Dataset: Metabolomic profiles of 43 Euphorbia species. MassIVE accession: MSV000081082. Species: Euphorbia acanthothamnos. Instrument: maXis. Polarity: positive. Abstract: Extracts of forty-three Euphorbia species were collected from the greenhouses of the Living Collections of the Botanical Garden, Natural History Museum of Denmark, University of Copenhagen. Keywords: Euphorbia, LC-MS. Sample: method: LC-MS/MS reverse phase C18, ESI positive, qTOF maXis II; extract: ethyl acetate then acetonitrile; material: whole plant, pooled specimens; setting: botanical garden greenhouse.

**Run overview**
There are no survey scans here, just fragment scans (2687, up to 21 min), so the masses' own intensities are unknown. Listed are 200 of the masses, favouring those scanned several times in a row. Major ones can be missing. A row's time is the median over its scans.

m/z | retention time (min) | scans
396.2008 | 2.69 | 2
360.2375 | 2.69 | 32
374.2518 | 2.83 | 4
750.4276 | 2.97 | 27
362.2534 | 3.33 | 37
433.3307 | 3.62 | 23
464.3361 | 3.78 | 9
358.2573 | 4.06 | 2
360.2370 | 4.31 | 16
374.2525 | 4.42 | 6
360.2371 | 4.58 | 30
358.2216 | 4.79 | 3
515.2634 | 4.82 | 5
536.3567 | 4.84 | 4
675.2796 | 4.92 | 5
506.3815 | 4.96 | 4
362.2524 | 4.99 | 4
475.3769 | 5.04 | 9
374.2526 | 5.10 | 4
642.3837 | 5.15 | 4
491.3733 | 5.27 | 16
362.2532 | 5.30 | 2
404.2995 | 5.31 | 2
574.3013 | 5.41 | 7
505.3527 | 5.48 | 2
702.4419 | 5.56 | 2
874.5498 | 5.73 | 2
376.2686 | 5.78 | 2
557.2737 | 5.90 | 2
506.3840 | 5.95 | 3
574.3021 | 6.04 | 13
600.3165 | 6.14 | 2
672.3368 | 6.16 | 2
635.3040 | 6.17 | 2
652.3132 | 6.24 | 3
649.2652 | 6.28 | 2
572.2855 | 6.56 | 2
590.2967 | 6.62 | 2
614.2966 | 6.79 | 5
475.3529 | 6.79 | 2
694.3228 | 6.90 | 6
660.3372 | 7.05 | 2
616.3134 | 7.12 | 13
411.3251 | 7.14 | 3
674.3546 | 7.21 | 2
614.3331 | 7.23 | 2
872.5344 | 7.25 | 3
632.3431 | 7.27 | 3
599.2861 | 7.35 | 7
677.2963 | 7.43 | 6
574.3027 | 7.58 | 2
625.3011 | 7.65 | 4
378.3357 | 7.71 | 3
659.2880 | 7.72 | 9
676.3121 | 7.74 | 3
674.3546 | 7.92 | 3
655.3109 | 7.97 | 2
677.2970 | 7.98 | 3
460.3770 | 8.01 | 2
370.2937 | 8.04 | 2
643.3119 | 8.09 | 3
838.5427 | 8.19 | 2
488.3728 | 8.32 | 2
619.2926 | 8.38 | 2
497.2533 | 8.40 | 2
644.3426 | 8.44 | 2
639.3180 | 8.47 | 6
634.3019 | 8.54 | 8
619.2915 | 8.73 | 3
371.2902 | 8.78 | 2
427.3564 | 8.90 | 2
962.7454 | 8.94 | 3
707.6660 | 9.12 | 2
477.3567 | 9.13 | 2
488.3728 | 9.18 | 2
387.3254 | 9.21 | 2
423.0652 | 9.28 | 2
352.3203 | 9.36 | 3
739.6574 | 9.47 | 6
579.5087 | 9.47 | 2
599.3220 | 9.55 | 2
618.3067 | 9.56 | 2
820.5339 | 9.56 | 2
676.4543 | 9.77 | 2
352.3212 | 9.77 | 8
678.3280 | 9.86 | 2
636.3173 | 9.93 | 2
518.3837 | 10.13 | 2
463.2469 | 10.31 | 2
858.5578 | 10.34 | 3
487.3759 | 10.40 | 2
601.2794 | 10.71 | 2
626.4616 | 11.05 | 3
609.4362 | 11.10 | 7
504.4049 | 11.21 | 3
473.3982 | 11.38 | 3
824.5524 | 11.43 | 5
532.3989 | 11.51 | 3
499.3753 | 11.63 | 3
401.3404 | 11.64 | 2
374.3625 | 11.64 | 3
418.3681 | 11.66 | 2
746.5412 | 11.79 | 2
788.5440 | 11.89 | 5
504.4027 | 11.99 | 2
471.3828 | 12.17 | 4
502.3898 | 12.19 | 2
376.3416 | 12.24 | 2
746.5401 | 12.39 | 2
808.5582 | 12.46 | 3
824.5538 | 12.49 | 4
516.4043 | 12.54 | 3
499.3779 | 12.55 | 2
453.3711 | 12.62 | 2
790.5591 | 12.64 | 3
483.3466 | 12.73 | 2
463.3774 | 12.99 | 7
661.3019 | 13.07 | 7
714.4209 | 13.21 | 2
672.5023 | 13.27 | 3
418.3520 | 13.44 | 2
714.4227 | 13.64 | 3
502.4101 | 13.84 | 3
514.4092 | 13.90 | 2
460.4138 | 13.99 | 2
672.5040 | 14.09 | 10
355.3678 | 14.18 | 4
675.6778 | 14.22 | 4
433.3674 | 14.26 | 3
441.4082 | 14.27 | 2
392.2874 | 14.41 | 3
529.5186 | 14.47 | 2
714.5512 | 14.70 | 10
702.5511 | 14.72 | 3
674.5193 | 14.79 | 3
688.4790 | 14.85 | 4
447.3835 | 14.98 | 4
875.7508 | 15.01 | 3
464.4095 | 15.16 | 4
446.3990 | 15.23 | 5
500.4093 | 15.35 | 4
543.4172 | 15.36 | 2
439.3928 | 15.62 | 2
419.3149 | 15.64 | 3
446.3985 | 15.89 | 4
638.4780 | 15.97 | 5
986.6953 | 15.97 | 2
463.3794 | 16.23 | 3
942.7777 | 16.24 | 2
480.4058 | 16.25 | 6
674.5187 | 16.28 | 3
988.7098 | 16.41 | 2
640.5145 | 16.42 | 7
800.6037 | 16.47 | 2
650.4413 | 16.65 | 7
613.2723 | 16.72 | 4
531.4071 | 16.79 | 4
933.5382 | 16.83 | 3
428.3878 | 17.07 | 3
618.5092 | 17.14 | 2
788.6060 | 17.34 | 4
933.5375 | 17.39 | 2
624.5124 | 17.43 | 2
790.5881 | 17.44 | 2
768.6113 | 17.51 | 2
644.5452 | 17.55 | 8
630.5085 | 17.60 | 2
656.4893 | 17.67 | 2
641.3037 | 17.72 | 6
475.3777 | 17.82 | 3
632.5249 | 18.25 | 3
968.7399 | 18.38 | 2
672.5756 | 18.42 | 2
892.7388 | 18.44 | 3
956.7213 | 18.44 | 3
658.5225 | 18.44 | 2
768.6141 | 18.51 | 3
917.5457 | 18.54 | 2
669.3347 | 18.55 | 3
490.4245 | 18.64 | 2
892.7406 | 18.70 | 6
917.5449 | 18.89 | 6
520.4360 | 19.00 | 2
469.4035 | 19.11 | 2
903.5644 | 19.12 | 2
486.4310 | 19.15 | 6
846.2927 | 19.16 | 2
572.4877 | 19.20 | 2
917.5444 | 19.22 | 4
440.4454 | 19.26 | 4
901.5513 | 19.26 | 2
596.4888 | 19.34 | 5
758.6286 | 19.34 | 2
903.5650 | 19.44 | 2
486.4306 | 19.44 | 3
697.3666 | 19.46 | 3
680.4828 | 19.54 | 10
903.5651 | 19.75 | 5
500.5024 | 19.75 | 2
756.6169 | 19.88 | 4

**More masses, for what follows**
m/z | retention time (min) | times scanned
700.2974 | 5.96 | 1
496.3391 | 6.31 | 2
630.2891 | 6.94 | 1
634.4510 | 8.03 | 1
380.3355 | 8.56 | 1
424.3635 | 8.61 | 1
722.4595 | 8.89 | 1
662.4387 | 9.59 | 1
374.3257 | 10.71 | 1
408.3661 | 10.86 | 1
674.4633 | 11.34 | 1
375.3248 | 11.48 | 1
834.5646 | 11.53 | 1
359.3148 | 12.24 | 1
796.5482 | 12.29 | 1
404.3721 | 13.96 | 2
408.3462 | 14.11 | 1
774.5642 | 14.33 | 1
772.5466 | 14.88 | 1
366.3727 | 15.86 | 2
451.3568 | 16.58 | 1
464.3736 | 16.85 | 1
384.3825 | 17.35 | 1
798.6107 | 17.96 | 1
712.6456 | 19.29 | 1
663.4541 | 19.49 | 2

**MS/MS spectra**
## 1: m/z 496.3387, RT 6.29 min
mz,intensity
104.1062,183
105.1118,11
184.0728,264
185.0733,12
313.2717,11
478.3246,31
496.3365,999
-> [M+H]+ of LPC 16:0, C24H50NO7P (rule-based lipid annotation). Branching and the place of the chain on the backbone are not determined.
Annotated peaks: m/z 496.3365 C24H51NO7P+ precursor; m/z 478.3246 C24H49NO6P+ (loss of H2O); m/z 313.2717 C19H37O3+; m/z 184.0728 C5H15NO4P+; m/z 104.1062 C5H14NO+

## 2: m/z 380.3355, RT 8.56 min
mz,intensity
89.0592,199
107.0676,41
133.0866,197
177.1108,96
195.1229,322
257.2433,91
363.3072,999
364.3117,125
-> Likely 3,6,9,12-Tetraoxatetracosan-1-ol, CCCCCCCCCCCCOCCOCCOCCOCCO or a close isomer (C20H42O5, [M+NH4]+). (p = 0.70). Class: Organooxygen compounds. This scan alone may not settle the call.
Annotated peaks: m/z 363.3072 C20H43O5+ (loss of NH3)

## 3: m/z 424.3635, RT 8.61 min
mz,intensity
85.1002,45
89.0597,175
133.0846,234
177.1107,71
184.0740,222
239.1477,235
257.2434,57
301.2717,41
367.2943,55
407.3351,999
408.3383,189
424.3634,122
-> Likely Laureth-5, CCCCCCCCCCCCOCCOCCOCCOCCOCCO or a close isomer (C22H46O6, [M+NH4]+). (p = 0.78).
Annotated peaks: m/z 424.3634 C22H50NO6+ precursor; m/z 407.3351 C22H47O6+ (loss of NH3); m/z 239.1477 C10H23O6+; m/z 85.1002 C6H13+

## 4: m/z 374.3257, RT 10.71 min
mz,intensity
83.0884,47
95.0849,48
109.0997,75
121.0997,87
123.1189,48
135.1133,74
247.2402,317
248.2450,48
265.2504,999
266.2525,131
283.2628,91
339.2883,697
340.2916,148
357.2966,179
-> Lipid MG 18:1 (C21H40O4, [M+NH4]+); chains and positions are not fixed. (p = 0.92).
Annotated peaks: m/z 357.2966 C21H41O4+ (loss of NH3); m/z 339.2883 C21H39O3+ (loss of H2O + NH3); m/z 265.2504 C18H33O+; m/z 247.2402 C18H31+; m/z 109.0997 C8H13+; m/z 95.0849 C7H11+

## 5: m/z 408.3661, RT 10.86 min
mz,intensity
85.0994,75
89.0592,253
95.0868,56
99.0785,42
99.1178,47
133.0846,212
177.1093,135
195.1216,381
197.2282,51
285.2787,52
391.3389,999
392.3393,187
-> [M+NH4]+ of C22H46O5; a weak lead is 2-[2-[2-(2-tetradecoxyethoxy)ethoxy]ethoxy]ethanol, CCCCCCCCCCCCCCOCCOCCOCCOCCO or something close to it. (p = 0.60). Class: Organooxygen compounds.
Annotated peaks: m/z 391.3389 C22H47O5+ (loss of NH3); m/z 195.1216 C8H19O5+

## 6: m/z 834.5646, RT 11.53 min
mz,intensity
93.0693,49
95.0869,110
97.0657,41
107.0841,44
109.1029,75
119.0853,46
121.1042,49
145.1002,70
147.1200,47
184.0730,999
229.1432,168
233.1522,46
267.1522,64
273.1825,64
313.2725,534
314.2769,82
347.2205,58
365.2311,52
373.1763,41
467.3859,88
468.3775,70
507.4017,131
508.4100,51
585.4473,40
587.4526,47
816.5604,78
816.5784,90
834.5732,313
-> Tentatively the lipid PS O-41:7 (C47H80NO9P, [M+H]+). (p = 0.57).
Annotated peaks: m/z 587.4526 C37H64O3P+; m/z 507.4017 C31H55O5+; m/z 468.3775 C24H55NO5P+; m/z 467.3859 C32H51O2+; m/z 365.2311 C21H33O5+; m/z 347.2205 C21H31O4+; m/z 313.2725 C19H37O3+; m/z 273.1825 C18H25O2+; m/z 233.1522 C15H21O2+; m/z 184.0730 C5H15NO4P+; m/z 145.1002 C11H13+; m/z 119.0853 C9H11+; m/z 107.0841 C8H11+; m/z 93.0693 C7H9+

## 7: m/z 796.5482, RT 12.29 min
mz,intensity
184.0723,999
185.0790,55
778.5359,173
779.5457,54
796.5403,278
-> Likely the lipid PC 36:5;O (C44H78NO9P, [M+H]+). (p = 0.88).
Annotated peaks: m/z 796.5403 C44H79NO9P+ precursor; m/z 778.5359 C44H77NO8P+ (loss of H2O); m/z 185.0790 C9H13O4+; m/z 184.0723 C5H15NO4P+

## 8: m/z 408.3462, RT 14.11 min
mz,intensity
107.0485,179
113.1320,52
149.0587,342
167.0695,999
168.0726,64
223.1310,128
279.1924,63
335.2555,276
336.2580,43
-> Likely Octyl-3,5-di-tert-butyl-4-hydroxyhydrocinnamate, CCCCCCCCOC(=O)CCc1cc(C(C)(C)C)c(O)c(C(C)(C)C)c1 or a close isomer (C25H42O3, [M+NH4]+). (p = 0.80).
Annotated peaks: m/z 335.2555 C21H35O3+ (loss of C4H11N); m/z 279.1924 C17H27O3+; m/z 223.1310 C13H19O3+; m/z 167.0695 C9H11O3+; m/z 149.0587 C9H9O2+; m/z 113.1320 C8H17+; m/z 107.0485 C7H7O+
Structure candidates for C25H42O3 [M+NH4]+, most likely first: Octyl-3,5-di-tert-butyl-4-hydroxyhydrocinnamate, CCCCCCCCOC(=O)CCc1cc(C(C)(C)C)c(O)c(C(C)(C)C)c1, p=0.41; 2-ethylhexyl 3-(3,5-ditert-butyl-4-hydroxyphenyl)propanoate, CCCCC(CC)COC(=O)CCc1cc(C(C)(C)C)c(O)c(C(C)(C)C)c1, p=0.09; CC(C)CCCCCOC(=O)CCc1cc(C(C)(C)C)c(O)c(C(C)(C)C)c1, p=0.03; something else, p=0.47

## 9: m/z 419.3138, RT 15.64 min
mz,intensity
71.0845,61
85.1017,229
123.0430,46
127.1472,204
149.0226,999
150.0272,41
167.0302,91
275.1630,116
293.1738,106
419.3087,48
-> Likely Diisononyl phthalate, CC(C)CCCCCCOC(=O)c1ccccc1C(=O)OCCCCCCC(C)C or a close isomer (C26H42O4, [M+H]+). (p = 0.75). Class: Benzene and substituted derivatives.
Annotated peaks: m/z 419.3087 C26H43O4+ precursor; m/z 293.1738 C17H25O4+; m/z 275.1630 C17H23O3+; m/z 149.0226 C8H5O3+; m/z 127.1472 C9H19+; m/z 123.0430 C7H7O2+; m/z 71.0845 C5H11+

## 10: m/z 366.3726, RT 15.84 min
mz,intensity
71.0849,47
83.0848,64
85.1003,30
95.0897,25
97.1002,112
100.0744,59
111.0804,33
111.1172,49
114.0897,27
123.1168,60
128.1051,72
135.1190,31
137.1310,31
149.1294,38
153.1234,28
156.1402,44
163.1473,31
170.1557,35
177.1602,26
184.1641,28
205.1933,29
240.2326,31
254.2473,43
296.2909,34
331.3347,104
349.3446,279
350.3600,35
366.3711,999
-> Tentatively the lipid FA 24:1 amide (C24H47NO, [M+H]+). (p = 0.52).
Annotated peaks: m/z 366.3711 C24H48NO+ precursor; m/z 349.3446 C24H45O+ (loss of NH3); m/z 331.3347 C24H43+ (loss of H2O + NH3); m/z 254.2473 C16H32NO+; m/z 163.1473 C12H19+; m/z 137.1310 C10H17+; m/z 123.1168 C9H15+; m/z 114.0897 C6H12NO+; m/z 111.0804 C7H11O+; m/z 100.0744 C5H10NO+; m/z 97.1002 C7H13+; m/z 85.1003 C6H13+; m/z 83.0848 C6H11+; m/z 71.0849 C5H11+

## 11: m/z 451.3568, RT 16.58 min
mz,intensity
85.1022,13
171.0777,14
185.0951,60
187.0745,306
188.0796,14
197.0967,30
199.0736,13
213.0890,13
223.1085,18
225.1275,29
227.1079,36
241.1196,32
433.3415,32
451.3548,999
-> [M+H]+ of C31H46O2; a weak lead is Phylloquinone, CC(=CCC1=C(C)C(=O)c2ccccc2C1=O)CCCC(C)CCCC(C)CCCC(C)C or something close to it. (p = 0.59). Class: Prenol lipids.
Annotated peaks: m/z 451.3548 C31H47O2+ precursor; m/z 213.0890 C14H13O2+; m/z 199.0736 C13H11O2+; m/z 187.0745 C12H11O2+; m/z 185.0951 C13H13O+
Structure candidates, most likely first: Phylloquinone, CC(=CCC1=C(C)C(=O)c2ccccc2C1=O)CCCC(C)CCCC(C)CCCC(C)C as [M+H]+, p=0.35; Cc1c2c(c3ccccc3c1O)OC(C)(CCCC(C)CCCC(C)CCCC(C)C)C=C2 as [M+H]+, p=0.12; 2-Hydroxy-vitamin K, CC(=CCC1C(=O)c2ccccc2C(=O)C1(C)O)CCCC(C)CCCC(C)CCCC(C)C as [M+H-H2O]+, p=0.04; 3-hydroxy-2-methyl-3-phytyl-2,3-dihydro-1,4-naphthoquinone, CC(=CCC1(O)C(=O)c2ccccc2C(=O)C1C)CCCC(C)CCCC(C)CCCC(C)C as [M+H-H2O]+, p=0.03; something else, p=0.46

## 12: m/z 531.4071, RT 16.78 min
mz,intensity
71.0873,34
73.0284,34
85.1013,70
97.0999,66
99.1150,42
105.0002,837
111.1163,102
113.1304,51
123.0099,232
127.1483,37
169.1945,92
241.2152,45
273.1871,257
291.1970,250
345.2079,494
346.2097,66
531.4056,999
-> [M+H]+ of C30H58O5S; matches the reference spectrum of CCCCCCCCCCCCOC(=O)CCSCCC(=O)OCCCCCCC(O)CCCCC. The spectrum does not place double bonds or branches. Compound class: Organic acids and derivatives / Carboxylic acids and derivatives.
Annotated peaks: m/z 531.4056 C30H59O5S+ precursor; m/z 345.2079 C18H33O4S+; m/z 291.1970 C15H31O3S+; m/z 273.1871 C15H29O2S+; m/z 241.2152 C15H29O2+; m/z 169.1945 C12H25+; m/z 123.0099 C3H7O3S+; m/z 111.1163 C8H15+; m/z 105.0002 C3H5O2S+; m/z 97.0999 C7H13+; m/z 85.1013 C6H13+; m/z 73.0284 C3H5O2+

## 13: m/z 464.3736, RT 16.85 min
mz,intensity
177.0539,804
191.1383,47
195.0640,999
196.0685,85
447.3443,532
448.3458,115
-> [M+NH4]+ of C28H46O4; a weak lead is octadecyl (E)-3-(4-hydroxy-3-methoxyphenyl)prop-2-enoate, CCCCCCCCCCCCCCCCCCOC(=O)C=Cc1ccc(O)c(OC)c1 or something close to it. (p = 0.51). Class: Cinnamic acids and derivatives.
Annotated peaks: m/z 447.3443 C28H47O4+ (loss of NH3); m/z 195.0640 C10H11O4+; m/z 177.0539 C10H9O3+
Structure candidates for C28H46O4 [M+NH4]+, most likely first: octadecyl (E)-3-(4-hydroxy-3-methoxyphenyl)prop-2-enoate, CCCCCCCCCCCCCCCCCCOC(=O)C=Cc1ccc(O)c(OC)c1, p=0.23; COc1cc(C=CC(=O)OCCCCCCCCCCCCCCCC(C)C)ccc1O, p=0.08; something else, p=0.69

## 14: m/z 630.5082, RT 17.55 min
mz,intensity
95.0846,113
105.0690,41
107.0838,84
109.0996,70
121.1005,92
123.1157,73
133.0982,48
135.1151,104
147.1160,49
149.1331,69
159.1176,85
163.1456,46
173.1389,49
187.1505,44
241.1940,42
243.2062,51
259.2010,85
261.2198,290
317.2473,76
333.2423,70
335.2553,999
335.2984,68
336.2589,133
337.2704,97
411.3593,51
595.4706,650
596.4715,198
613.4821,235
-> Lipid: DG 18:3_18:3 (C39H64O5, [M+NH4]+). Double-bond positions are not determined.
Annotated peaks: m/z 595.4706 C39H63O4+ (loss of H2O + NH3); m/z 411.3593 C29H47O+; m/z 337.2704 C21H37O3+; m/z 335.2553 C21H35O3+; m/z 261.2198 C18H29O+; m/z 241.1940 C18H25+; m/z 147.1160 C11H15+; m/z 135.1151 C10H15+; m/z 123.1157 C9H15+; m/z 109.0996 C8H13+; m/z 105.0690 C8H9+; m/z 95.0846 C7H11+

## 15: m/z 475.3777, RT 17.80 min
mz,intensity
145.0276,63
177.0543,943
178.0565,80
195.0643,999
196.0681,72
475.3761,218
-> [M+H]+ of C30H50O4; a weak lead is icosyl (E)-3-(4-hydroxy-3-methoxyphenyl)prop-2-enoate, CCCCCCCCCCCCCCCCCCCCOC(=O)C=Cc1ccc(O)c(OC)c1 or something close to it. (p = 0.66). Class: Cinnamic acids and derivatives.
Annotated peaks: m/z 475.3761 C30H51O4+ precursor; m/z 195.0643 C10H11O4+; m/z 177.0543 C10H9O3+; m/z 145.0276 C9H5O2+

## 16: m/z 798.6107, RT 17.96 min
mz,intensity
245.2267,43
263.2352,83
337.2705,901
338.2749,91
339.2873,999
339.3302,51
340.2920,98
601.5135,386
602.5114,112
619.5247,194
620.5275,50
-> The fragments point to monogalactosyldiacylglycerol: MGDG 18:1_18:2, C45H80O10, [M+NH4]+. Double-bond positions are not determined.
Annotated peaks: m/z 619.5247 C39H71O5+; m/z 602.5114 C38H68NO4+; m/z 601.5135 C39H69O4+; m/z 339.2873 C21H39O3+; m/z 337.2705 C21H37O3+; m/z 263.2352 C18H31O+

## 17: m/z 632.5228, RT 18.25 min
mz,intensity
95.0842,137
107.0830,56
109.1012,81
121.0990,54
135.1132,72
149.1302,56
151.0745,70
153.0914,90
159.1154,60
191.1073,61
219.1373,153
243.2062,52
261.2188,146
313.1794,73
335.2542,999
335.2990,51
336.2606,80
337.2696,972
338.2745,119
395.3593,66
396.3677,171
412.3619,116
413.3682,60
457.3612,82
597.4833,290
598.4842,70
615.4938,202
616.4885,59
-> DG 18:2_18:3, C39H66O5, [M+NH4]+; diacylglycerol by its class-specific fragments.
Annotated peaks: m/z 616.4885 C38H66NO5+ (loss of CH4); m/z 615.4938 C39H67O5+ (loss of NH3); m/z 597.4833 C39H65O4+ (loss of H2O + NH3); m/z 261.2188 C18H29O+; m/z 219.1373 C14H19O2+; m/z 159.1154 C12H15+; m/z 151.0745 C9H11O2+; m/z 109.1012 C8H13+; m/z 95.0842 C7H11+

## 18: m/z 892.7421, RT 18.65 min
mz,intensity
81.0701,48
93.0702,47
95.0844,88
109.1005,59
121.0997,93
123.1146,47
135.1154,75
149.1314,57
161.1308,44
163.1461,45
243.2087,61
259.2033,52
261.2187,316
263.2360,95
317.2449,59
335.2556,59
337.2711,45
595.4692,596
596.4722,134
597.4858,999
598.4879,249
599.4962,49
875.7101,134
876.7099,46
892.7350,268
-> triacylglycerol; TG 54:8; C57H94O6; [M+NH4]+.
Annotated peaks: m/z 892.7350 C57H98NO6+ precursor; m/z 875.7101 C57H95O6+ (loss of NH3); m/z 597.4858 C39H65O4+; m/z 595.4692 C39H63O4+; m/z 337.2711 C21H37O3+; m/z 335.2556 C21H35O3+; m/z 317.2449 C21H33O2+; m/z 263.2360 C18H31O+; m/z 261.2187 C18H29O+; m/z 259.2033 C18H27O+; m/z 243.2087 C18H27+; m/z 149.1314 C11H17+; m/z 135.1154 C10H15+; m/z 109.1005 C8H13+; m/z 95.0844 C7H11+; m/z 93.0702 C7H9+; m/z 81.0701 C6H9+

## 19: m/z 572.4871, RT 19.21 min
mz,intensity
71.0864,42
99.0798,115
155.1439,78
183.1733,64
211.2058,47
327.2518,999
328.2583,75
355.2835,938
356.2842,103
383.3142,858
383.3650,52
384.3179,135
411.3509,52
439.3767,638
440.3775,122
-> triacylglycerol; TG 30:0; C33H62O6; [M+NH4]+.
Annotated peaks: m/z 439.3767 C27H51O4+; m/z 383.3142 C23H43O4+; m/z 355.2835 C21H39O4+; m/z 327.2518 C19H35O4+; m/z 183.1733 C12H23O+; m/z 99.0798 C6H11O+

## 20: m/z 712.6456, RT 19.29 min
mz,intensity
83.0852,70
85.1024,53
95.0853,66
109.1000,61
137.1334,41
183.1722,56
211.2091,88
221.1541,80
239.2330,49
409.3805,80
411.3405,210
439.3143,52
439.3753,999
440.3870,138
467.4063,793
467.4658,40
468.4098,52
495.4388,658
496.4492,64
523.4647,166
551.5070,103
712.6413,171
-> [M+NH4]+ of TG 40:0, C43H82O6 (rule-based lipid annotation).
Annotated peaks: m/z 712.6413 C43H86NO6+ precursor; m/z 495.4388 C31H59O4+; m/z 467.4063 C29H55O4+; m/z 439.3753 C27H51O4+; m/z 183.1722 C12H23O+; m/z 109.1000 C8H13+; m/z 95.0853 C7H11+; m/z 83.0852 C6H11+

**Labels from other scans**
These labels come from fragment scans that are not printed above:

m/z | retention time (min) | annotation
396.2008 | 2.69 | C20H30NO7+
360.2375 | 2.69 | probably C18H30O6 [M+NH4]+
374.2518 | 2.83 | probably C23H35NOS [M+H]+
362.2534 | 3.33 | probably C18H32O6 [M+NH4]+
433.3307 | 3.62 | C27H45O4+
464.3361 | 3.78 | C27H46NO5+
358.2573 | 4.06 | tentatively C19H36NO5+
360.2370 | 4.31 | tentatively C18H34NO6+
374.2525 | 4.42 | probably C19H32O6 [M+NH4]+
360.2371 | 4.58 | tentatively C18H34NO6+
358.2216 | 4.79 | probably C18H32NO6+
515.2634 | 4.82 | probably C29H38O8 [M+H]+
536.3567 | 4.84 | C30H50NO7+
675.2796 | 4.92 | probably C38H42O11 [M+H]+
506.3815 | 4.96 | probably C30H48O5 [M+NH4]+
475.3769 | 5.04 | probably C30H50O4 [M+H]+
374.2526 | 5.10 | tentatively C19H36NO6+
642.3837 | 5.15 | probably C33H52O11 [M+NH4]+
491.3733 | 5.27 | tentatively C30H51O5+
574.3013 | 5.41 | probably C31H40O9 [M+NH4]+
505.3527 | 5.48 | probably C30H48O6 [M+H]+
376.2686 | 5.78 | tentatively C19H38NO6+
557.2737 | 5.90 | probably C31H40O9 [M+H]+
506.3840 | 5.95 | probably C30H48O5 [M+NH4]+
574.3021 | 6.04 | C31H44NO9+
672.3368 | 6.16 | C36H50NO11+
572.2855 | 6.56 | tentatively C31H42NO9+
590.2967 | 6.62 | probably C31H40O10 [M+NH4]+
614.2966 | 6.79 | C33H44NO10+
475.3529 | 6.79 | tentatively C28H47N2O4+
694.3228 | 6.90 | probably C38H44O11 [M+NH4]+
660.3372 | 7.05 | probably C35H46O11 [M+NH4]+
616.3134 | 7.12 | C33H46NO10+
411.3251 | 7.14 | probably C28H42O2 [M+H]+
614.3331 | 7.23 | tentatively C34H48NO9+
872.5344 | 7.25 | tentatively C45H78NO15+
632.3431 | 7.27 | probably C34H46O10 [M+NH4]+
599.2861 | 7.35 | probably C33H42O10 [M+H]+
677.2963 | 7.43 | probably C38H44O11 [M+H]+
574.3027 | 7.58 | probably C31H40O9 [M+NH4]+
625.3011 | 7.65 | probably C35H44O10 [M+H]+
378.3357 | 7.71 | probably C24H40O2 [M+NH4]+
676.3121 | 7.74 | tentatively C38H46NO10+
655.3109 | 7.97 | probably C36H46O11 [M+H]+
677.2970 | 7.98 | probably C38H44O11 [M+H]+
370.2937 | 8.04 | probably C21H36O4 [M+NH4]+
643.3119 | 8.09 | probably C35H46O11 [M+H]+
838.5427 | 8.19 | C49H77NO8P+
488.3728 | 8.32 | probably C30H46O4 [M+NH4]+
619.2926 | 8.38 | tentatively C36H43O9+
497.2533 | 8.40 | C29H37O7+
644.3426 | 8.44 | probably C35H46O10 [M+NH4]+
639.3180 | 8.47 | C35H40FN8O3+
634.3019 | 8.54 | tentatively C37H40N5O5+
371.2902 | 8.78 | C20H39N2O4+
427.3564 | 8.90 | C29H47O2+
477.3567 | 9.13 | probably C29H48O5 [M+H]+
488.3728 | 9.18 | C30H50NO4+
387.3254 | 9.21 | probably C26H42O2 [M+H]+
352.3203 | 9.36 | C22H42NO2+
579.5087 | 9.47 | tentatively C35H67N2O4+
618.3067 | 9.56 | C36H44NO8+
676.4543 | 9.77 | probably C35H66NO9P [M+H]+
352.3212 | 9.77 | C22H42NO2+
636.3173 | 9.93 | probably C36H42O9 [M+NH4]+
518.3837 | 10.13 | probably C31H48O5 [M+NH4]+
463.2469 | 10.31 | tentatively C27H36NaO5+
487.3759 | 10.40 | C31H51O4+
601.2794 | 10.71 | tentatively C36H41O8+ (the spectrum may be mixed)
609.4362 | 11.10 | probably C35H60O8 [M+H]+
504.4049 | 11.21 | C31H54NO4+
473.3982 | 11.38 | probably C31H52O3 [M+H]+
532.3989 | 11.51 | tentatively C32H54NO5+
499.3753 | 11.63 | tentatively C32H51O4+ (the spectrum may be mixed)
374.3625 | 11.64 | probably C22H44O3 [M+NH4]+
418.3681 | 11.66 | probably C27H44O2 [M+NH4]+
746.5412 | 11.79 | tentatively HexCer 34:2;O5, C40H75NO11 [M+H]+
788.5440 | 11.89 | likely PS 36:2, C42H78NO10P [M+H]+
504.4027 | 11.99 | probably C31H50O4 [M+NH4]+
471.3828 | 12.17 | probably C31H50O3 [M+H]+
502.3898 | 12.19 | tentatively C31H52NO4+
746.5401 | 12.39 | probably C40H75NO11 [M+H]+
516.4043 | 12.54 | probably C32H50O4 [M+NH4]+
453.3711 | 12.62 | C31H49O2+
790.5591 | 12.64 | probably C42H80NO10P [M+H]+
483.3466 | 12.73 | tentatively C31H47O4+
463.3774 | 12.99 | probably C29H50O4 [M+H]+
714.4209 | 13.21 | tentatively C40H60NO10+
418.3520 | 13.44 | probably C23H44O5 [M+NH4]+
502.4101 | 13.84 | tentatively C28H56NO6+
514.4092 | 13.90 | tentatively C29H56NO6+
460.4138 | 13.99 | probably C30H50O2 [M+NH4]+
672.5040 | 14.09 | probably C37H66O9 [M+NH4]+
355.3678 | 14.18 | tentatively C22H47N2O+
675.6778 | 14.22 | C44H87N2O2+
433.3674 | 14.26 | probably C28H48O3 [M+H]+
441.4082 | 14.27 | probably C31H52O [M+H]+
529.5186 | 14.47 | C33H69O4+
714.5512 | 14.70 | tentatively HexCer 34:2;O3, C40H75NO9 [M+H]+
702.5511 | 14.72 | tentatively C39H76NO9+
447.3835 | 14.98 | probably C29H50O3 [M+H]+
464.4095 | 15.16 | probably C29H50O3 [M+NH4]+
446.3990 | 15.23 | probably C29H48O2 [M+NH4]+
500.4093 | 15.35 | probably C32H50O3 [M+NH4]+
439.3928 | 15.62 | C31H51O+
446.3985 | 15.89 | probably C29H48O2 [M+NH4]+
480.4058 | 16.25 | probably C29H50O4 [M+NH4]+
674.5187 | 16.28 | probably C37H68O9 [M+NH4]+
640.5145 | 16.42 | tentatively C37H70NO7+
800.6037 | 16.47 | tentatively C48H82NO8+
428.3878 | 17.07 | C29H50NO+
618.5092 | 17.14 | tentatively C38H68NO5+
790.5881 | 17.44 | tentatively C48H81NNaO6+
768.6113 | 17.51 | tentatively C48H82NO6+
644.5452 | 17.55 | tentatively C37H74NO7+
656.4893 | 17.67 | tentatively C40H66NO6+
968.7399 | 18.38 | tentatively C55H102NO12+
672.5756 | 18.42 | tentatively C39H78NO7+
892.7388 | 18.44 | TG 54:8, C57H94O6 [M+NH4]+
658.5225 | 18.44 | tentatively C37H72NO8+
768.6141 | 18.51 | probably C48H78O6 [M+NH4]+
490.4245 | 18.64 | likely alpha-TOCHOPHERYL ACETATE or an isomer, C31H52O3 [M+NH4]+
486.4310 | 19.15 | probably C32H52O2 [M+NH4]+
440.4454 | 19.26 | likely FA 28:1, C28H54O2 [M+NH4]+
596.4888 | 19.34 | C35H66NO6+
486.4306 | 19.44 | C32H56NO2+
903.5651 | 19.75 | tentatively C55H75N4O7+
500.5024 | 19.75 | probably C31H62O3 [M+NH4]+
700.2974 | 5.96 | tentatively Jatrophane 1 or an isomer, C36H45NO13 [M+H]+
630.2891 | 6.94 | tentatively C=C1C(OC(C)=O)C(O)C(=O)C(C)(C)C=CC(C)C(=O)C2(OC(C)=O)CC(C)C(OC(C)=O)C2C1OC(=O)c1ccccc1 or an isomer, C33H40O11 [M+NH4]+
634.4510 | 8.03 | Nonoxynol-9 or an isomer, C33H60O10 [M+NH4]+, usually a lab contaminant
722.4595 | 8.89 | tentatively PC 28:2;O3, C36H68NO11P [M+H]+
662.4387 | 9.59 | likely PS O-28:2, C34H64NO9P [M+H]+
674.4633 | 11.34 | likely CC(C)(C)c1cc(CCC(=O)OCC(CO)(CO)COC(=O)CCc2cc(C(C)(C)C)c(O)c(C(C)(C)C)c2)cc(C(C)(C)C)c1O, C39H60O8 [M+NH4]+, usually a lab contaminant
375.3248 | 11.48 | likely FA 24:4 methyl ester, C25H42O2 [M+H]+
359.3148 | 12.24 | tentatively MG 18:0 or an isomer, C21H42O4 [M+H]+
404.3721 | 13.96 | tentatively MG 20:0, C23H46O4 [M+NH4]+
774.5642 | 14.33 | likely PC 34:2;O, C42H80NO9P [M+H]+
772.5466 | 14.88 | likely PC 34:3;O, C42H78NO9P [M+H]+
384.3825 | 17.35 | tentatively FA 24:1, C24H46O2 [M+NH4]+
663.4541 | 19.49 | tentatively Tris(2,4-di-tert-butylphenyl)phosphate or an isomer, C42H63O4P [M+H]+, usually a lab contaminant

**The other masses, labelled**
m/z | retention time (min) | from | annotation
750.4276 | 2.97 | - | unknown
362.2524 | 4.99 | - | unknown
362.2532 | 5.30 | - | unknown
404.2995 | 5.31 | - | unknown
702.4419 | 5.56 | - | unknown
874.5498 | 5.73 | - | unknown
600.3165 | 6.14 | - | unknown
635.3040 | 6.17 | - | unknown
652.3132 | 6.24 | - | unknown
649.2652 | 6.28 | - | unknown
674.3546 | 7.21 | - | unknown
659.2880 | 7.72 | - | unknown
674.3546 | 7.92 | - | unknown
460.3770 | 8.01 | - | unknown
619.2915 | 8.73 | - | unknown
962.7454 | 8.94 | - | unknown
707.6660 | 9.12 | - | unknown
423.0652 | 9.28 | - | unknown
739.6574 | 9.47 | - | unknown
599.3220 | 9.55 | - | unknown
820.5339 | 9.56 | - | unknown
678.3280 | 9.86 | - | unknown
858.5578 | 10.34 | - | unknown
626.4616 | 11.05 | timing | probably [M+NH4]+ of the molecule that gives 609.4362 (C35H60O8)
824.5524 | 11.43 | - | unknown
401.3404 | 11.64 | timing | probably [M+H]+ of the molecule that gives 418.3681 (C27H44O2)
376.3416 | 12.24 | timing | probably [M+NH4]+ of the molecule that gives 359.3148 (tentatively MG 18:0 or an isomer)
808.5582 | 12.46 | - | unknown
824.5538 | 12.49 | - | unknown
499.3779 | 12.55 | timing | probably [M+H]+ of the molecule that gives 516.4043 (C32H50O4)
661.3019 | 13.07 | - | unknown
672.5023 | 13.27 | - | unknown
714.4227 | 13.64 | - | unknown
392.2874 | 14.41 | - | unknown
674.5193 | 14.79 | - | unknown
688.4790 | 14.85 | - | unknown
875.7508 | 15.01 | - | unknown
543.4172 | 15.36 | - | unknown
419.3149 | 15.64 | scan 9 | likely Diisononyl phthalate or an isomer, C26H42O4 [M+H]+, usually a lab contaminant
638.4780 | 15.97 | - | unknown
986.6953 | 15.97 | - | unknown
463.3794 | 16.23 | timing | probably [M+H]+ of the molecule that gives 480.4058 (C29H50O4)
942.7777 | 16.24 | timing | probably [2M+NH4]+ of the molecule that gives 480.4058 (C29H50O4)
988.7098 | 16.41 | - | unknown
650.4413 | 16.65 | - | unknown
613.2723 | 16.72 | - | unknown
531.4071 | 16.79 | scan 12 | putatively CCCCCCCCCCCCOC(=O)CCSCCC(=O)OCCCCCCC(O)CCCCC or an isomer, C30H58O5S [M+H]+, usually a lab contaminant
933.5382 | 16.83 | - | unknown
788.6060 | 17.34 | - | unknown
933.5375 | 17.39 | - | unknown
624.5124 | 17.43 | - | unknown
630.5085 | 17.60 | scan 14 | DG 18:3_18:3, C39H64O5 [M+NH4]+
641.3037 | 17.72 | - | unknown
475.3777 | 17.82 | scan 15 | tentatively icosyl (E)-3-(4-hydroxy-3-methoxyphenyl)prop-2-enoate or an isomer, C30H50O4 [M+H]+
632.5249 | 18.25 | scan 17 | DG 18:2_18:3, C39H66O5 [M+NH4]+
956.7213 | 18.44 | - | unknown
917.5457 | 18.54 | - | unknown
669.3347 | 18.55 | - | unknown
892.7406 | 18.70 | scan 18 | TG 54:8, C57H94O6 [M+NH4]+
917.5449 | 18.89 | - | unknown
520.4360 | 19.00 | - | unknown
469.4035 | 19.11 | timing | probably [M+H]+ of the molecule that gives 486.4310 (C32H52O2)
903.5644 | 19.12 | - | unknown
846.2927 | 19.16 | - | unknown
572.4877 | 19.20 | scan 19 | TG 30:0, C33H62O6 [M+NH4]+
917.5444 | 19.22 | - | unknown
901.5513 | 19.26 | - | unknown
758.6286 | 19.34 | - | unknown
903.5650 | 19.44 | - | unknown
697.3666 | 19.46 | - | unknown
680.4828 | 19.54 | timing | probably [M+NH4]+ of the molecule that gives 663.4541 (tentatively Tris(2,4-di-tert-butylphenyl)phosphate or an isomer), usually a lab contaminant
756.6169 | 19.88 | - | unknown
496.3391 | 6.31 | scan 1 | LPC 16:0, C24H50NO7P [M+H]+
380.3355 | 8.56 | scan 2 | likely 3,6,9,12-Tetraoxatetracosan-1-ol or an isomer, C20H42O5 [M+NH4]+, usually a lab contaminant
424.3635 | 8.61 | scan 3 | likely Laureth-5 or an isomer, C22H46O6 [M+NH4]+, usually a lab contaminant
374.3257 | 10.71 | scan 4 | MG 18:1, C21H40O4 [M+NH4]+
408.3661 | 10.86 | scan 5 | tentatively 2-[2-[2-(2-tetradecoxyethoxy)ethoxy]ethoxy]ethanol or an isomer, C22H46O5 [M+NH4]+, usually a lab contaminant
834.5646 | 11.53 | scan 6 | tentatively PS O-41:7, C47H80NO9P [M+H]+
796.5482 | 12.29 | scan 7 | likely PC 36:5;O, C44H78NO9P [M+H]+
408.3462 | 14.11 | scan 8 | likely Octyl-3,5-di-tert-butyl-4-hydroxyhydrocinnamate or an isomer, C25H42O3 [M+NH4]+, usually a lab contaminant
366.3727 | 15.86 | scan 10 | tentatively FA 24:1 amide, C24H47NO [M+H]+, usually a lab contaminant
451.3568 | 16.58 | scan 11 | tentatively Phylloquinone or an isomer, C31H46O2 [M+H]+
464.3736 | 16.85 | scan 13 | tentatively octadecyl (E)-3-(4-hydroxy-3-methoxyphenyl)prop-2-enoate or an isomer, C28H46O4 [M+NH4]+
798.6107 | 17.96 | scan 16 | MGDG 18:1_18:2, C45H80O10 [M+NH4]+
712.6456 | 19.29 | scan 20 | TG 40:0, C43H82O6 [M+NH4]+

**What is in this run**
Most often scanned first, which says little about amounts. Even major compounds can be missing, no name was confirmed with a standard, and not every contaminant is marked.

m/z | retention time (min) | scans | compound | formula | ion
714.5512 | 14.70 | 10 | tentatively HexCer 34:2;O3 | C40H75NO9 | [M+H]+
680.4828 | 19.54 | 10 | tentatively Tris(2,4-di-tert-butylphenyl)phosphate or an isomer, usually a lab contaminant | C42H63O4P | probably [M+NH4]+
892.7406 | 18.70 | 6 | TG 54:8 | C57H94O6 | [M+NH4]+
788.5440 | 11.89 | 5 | likely PS 36:2 | C42H78NO10P | [M+H]+
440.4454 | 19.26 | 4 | likely FA 28:1 | C28H54O2 | [M+NH4]+
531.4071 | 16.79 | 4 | putatively CCCCCCCCCCCCOC(=O)CCSCCC(=O)OCCCCCCC(O)CCCCC or an isomer, usually a lab contaminant | C30H58O5S | [M+H]+
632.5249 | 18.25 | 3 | DG 18:2_18:3 | C39H66O5 | [M+NH4]+
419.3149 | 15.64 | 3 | likely Diisononyl phthalate or an isomer, usually a lab contaminant | C26H42O4 | [M+H]+
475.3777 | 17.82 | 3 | tentatively icosyl (E)-3-(4-hydroxy-3-methoxyphenyl)prop-2-enoate or an isomer | C30H50O4 | [M+H]+
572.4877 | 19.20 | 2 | TG 30:0 | C33H62O6 | [M+NH4]+
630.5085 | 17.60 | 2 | DG 18:3_18:3 | C39H64O5 | [M+NH4]+
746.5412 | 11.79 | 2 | tentatively HexCer 34:2;O5 | C40H75NO11 | [M+H]+
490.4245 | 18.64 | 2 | likely alpha-TOCHOPHERYL ACETATE or an isomer | C31H52O3 | [M+NH4]+
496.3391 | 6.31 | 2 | LPC 16:0 | C24H50NO7P | [M+H]+
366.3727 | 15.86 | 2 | tentatively FA 24:1 amide, usually a lab contaminant | C24H47NO | [M+H]+
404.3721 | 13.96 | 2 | tentatively MG 20:0 | C23H46O4 | [M+NH4]+
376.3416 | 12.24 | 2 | tentatively MG 18:0 or an isomer | C21H42O4 | probably [M+NH4]+
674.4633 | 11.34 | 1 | likely CC(C)(C)c1cc(CCC(=O)OCC(CO)(CO)COC(=O)CCc2cc(C(C)(C)C)c(O)c(C(C)(C)C)c2)cc(C(C)(C)C)c1O, usually a lab contaminant | C39H60O8 | [M+NH4]+
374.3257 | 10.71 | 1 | MG 18:1 | C21H40O4 | [M+NH4]+
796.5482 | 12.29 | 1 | likely PC 36:5;O | C44H78NO9P | [M+H]+
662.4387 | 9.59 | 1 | likely PS O-28:2 | C34H64NO9P | [M+H]+
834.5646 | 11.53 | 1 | tentatively PS O-41:7 | C47H80NO9P | [M+H]+
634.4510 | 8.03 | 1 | Nonoxynol-9 or an isomer, usually a lab contaminant | C33H60O10 | [M+NH4]+
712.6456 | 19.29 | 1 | TG 40:0 | C43H82O6 | [M+NH4]+
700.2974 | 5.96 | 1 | tentatively Jatrophane 1 or an isomer | C36H45NO13 | [M+H]+
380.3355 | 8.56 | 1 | likely 3,6,9,12-Tetraoxatetracosan-1-ol or an isomer, usually a lab contaminant | C20H42O5 | [M+NH4]+
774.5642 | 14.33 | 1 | likely PC 34:2;O | C42H80NO9P | [M+H]+
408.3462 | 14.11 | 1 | likely Octyl-3,5-di-tert-butyl-4-hydroxyhydrocinnamate or an isomer, usually a lab contaminant | C25H42O3 | [M+NH4]+
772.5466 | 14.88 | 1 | likely PC 34:3;O | C42H78NO9P | [M+H]+
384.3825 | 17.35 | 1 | tentatively FA 24:1 | C24H46O2 | [M+NH4]+
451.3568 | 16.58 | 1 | tentatively Phylloquinone or an isomer | C31H46O2 | [M+H]+
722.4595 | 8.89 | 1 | tentatively PC 28:2;O3 | C36H68NO11P | [M+H]+
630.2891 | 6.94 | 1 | tentatively C=C1C(OC(C)=O)C(O)C(=O)C(C)(C)C=CC(C)C(=O)C2(OC(C)=O)CC(C)C(OC(C)=O)C2C1OC(=O)c1ccccc1 or an isomer | C33H40O11 | [M+NH4]+
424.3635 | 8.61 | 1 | likely Laureth-5 or an isomer, usually a lab contaminant | C22H46O6 | [M+NH4]+
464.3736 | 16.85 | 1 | tentatively octadecyl (E)-3-(4-hydroxy-3-methoxyphenyl)prop-2-enoate or an isomer | C28H46O4 | [M+NH4]+
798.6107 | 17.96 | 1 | MGDG 18:1_18:2 | C45H80O10 | [M+NH4]+
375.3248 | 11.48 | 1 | likely FA 24:4 methyl ester | C25H42O2 | [M+H]+
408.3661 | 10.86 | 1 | tentatively 2-[2-[2-(2-tetradecoxyethoxy)ethoxy]ethoxy]ethanol or an isomer, usually a lab contaminant | C22H46O5 | [M+NH4]+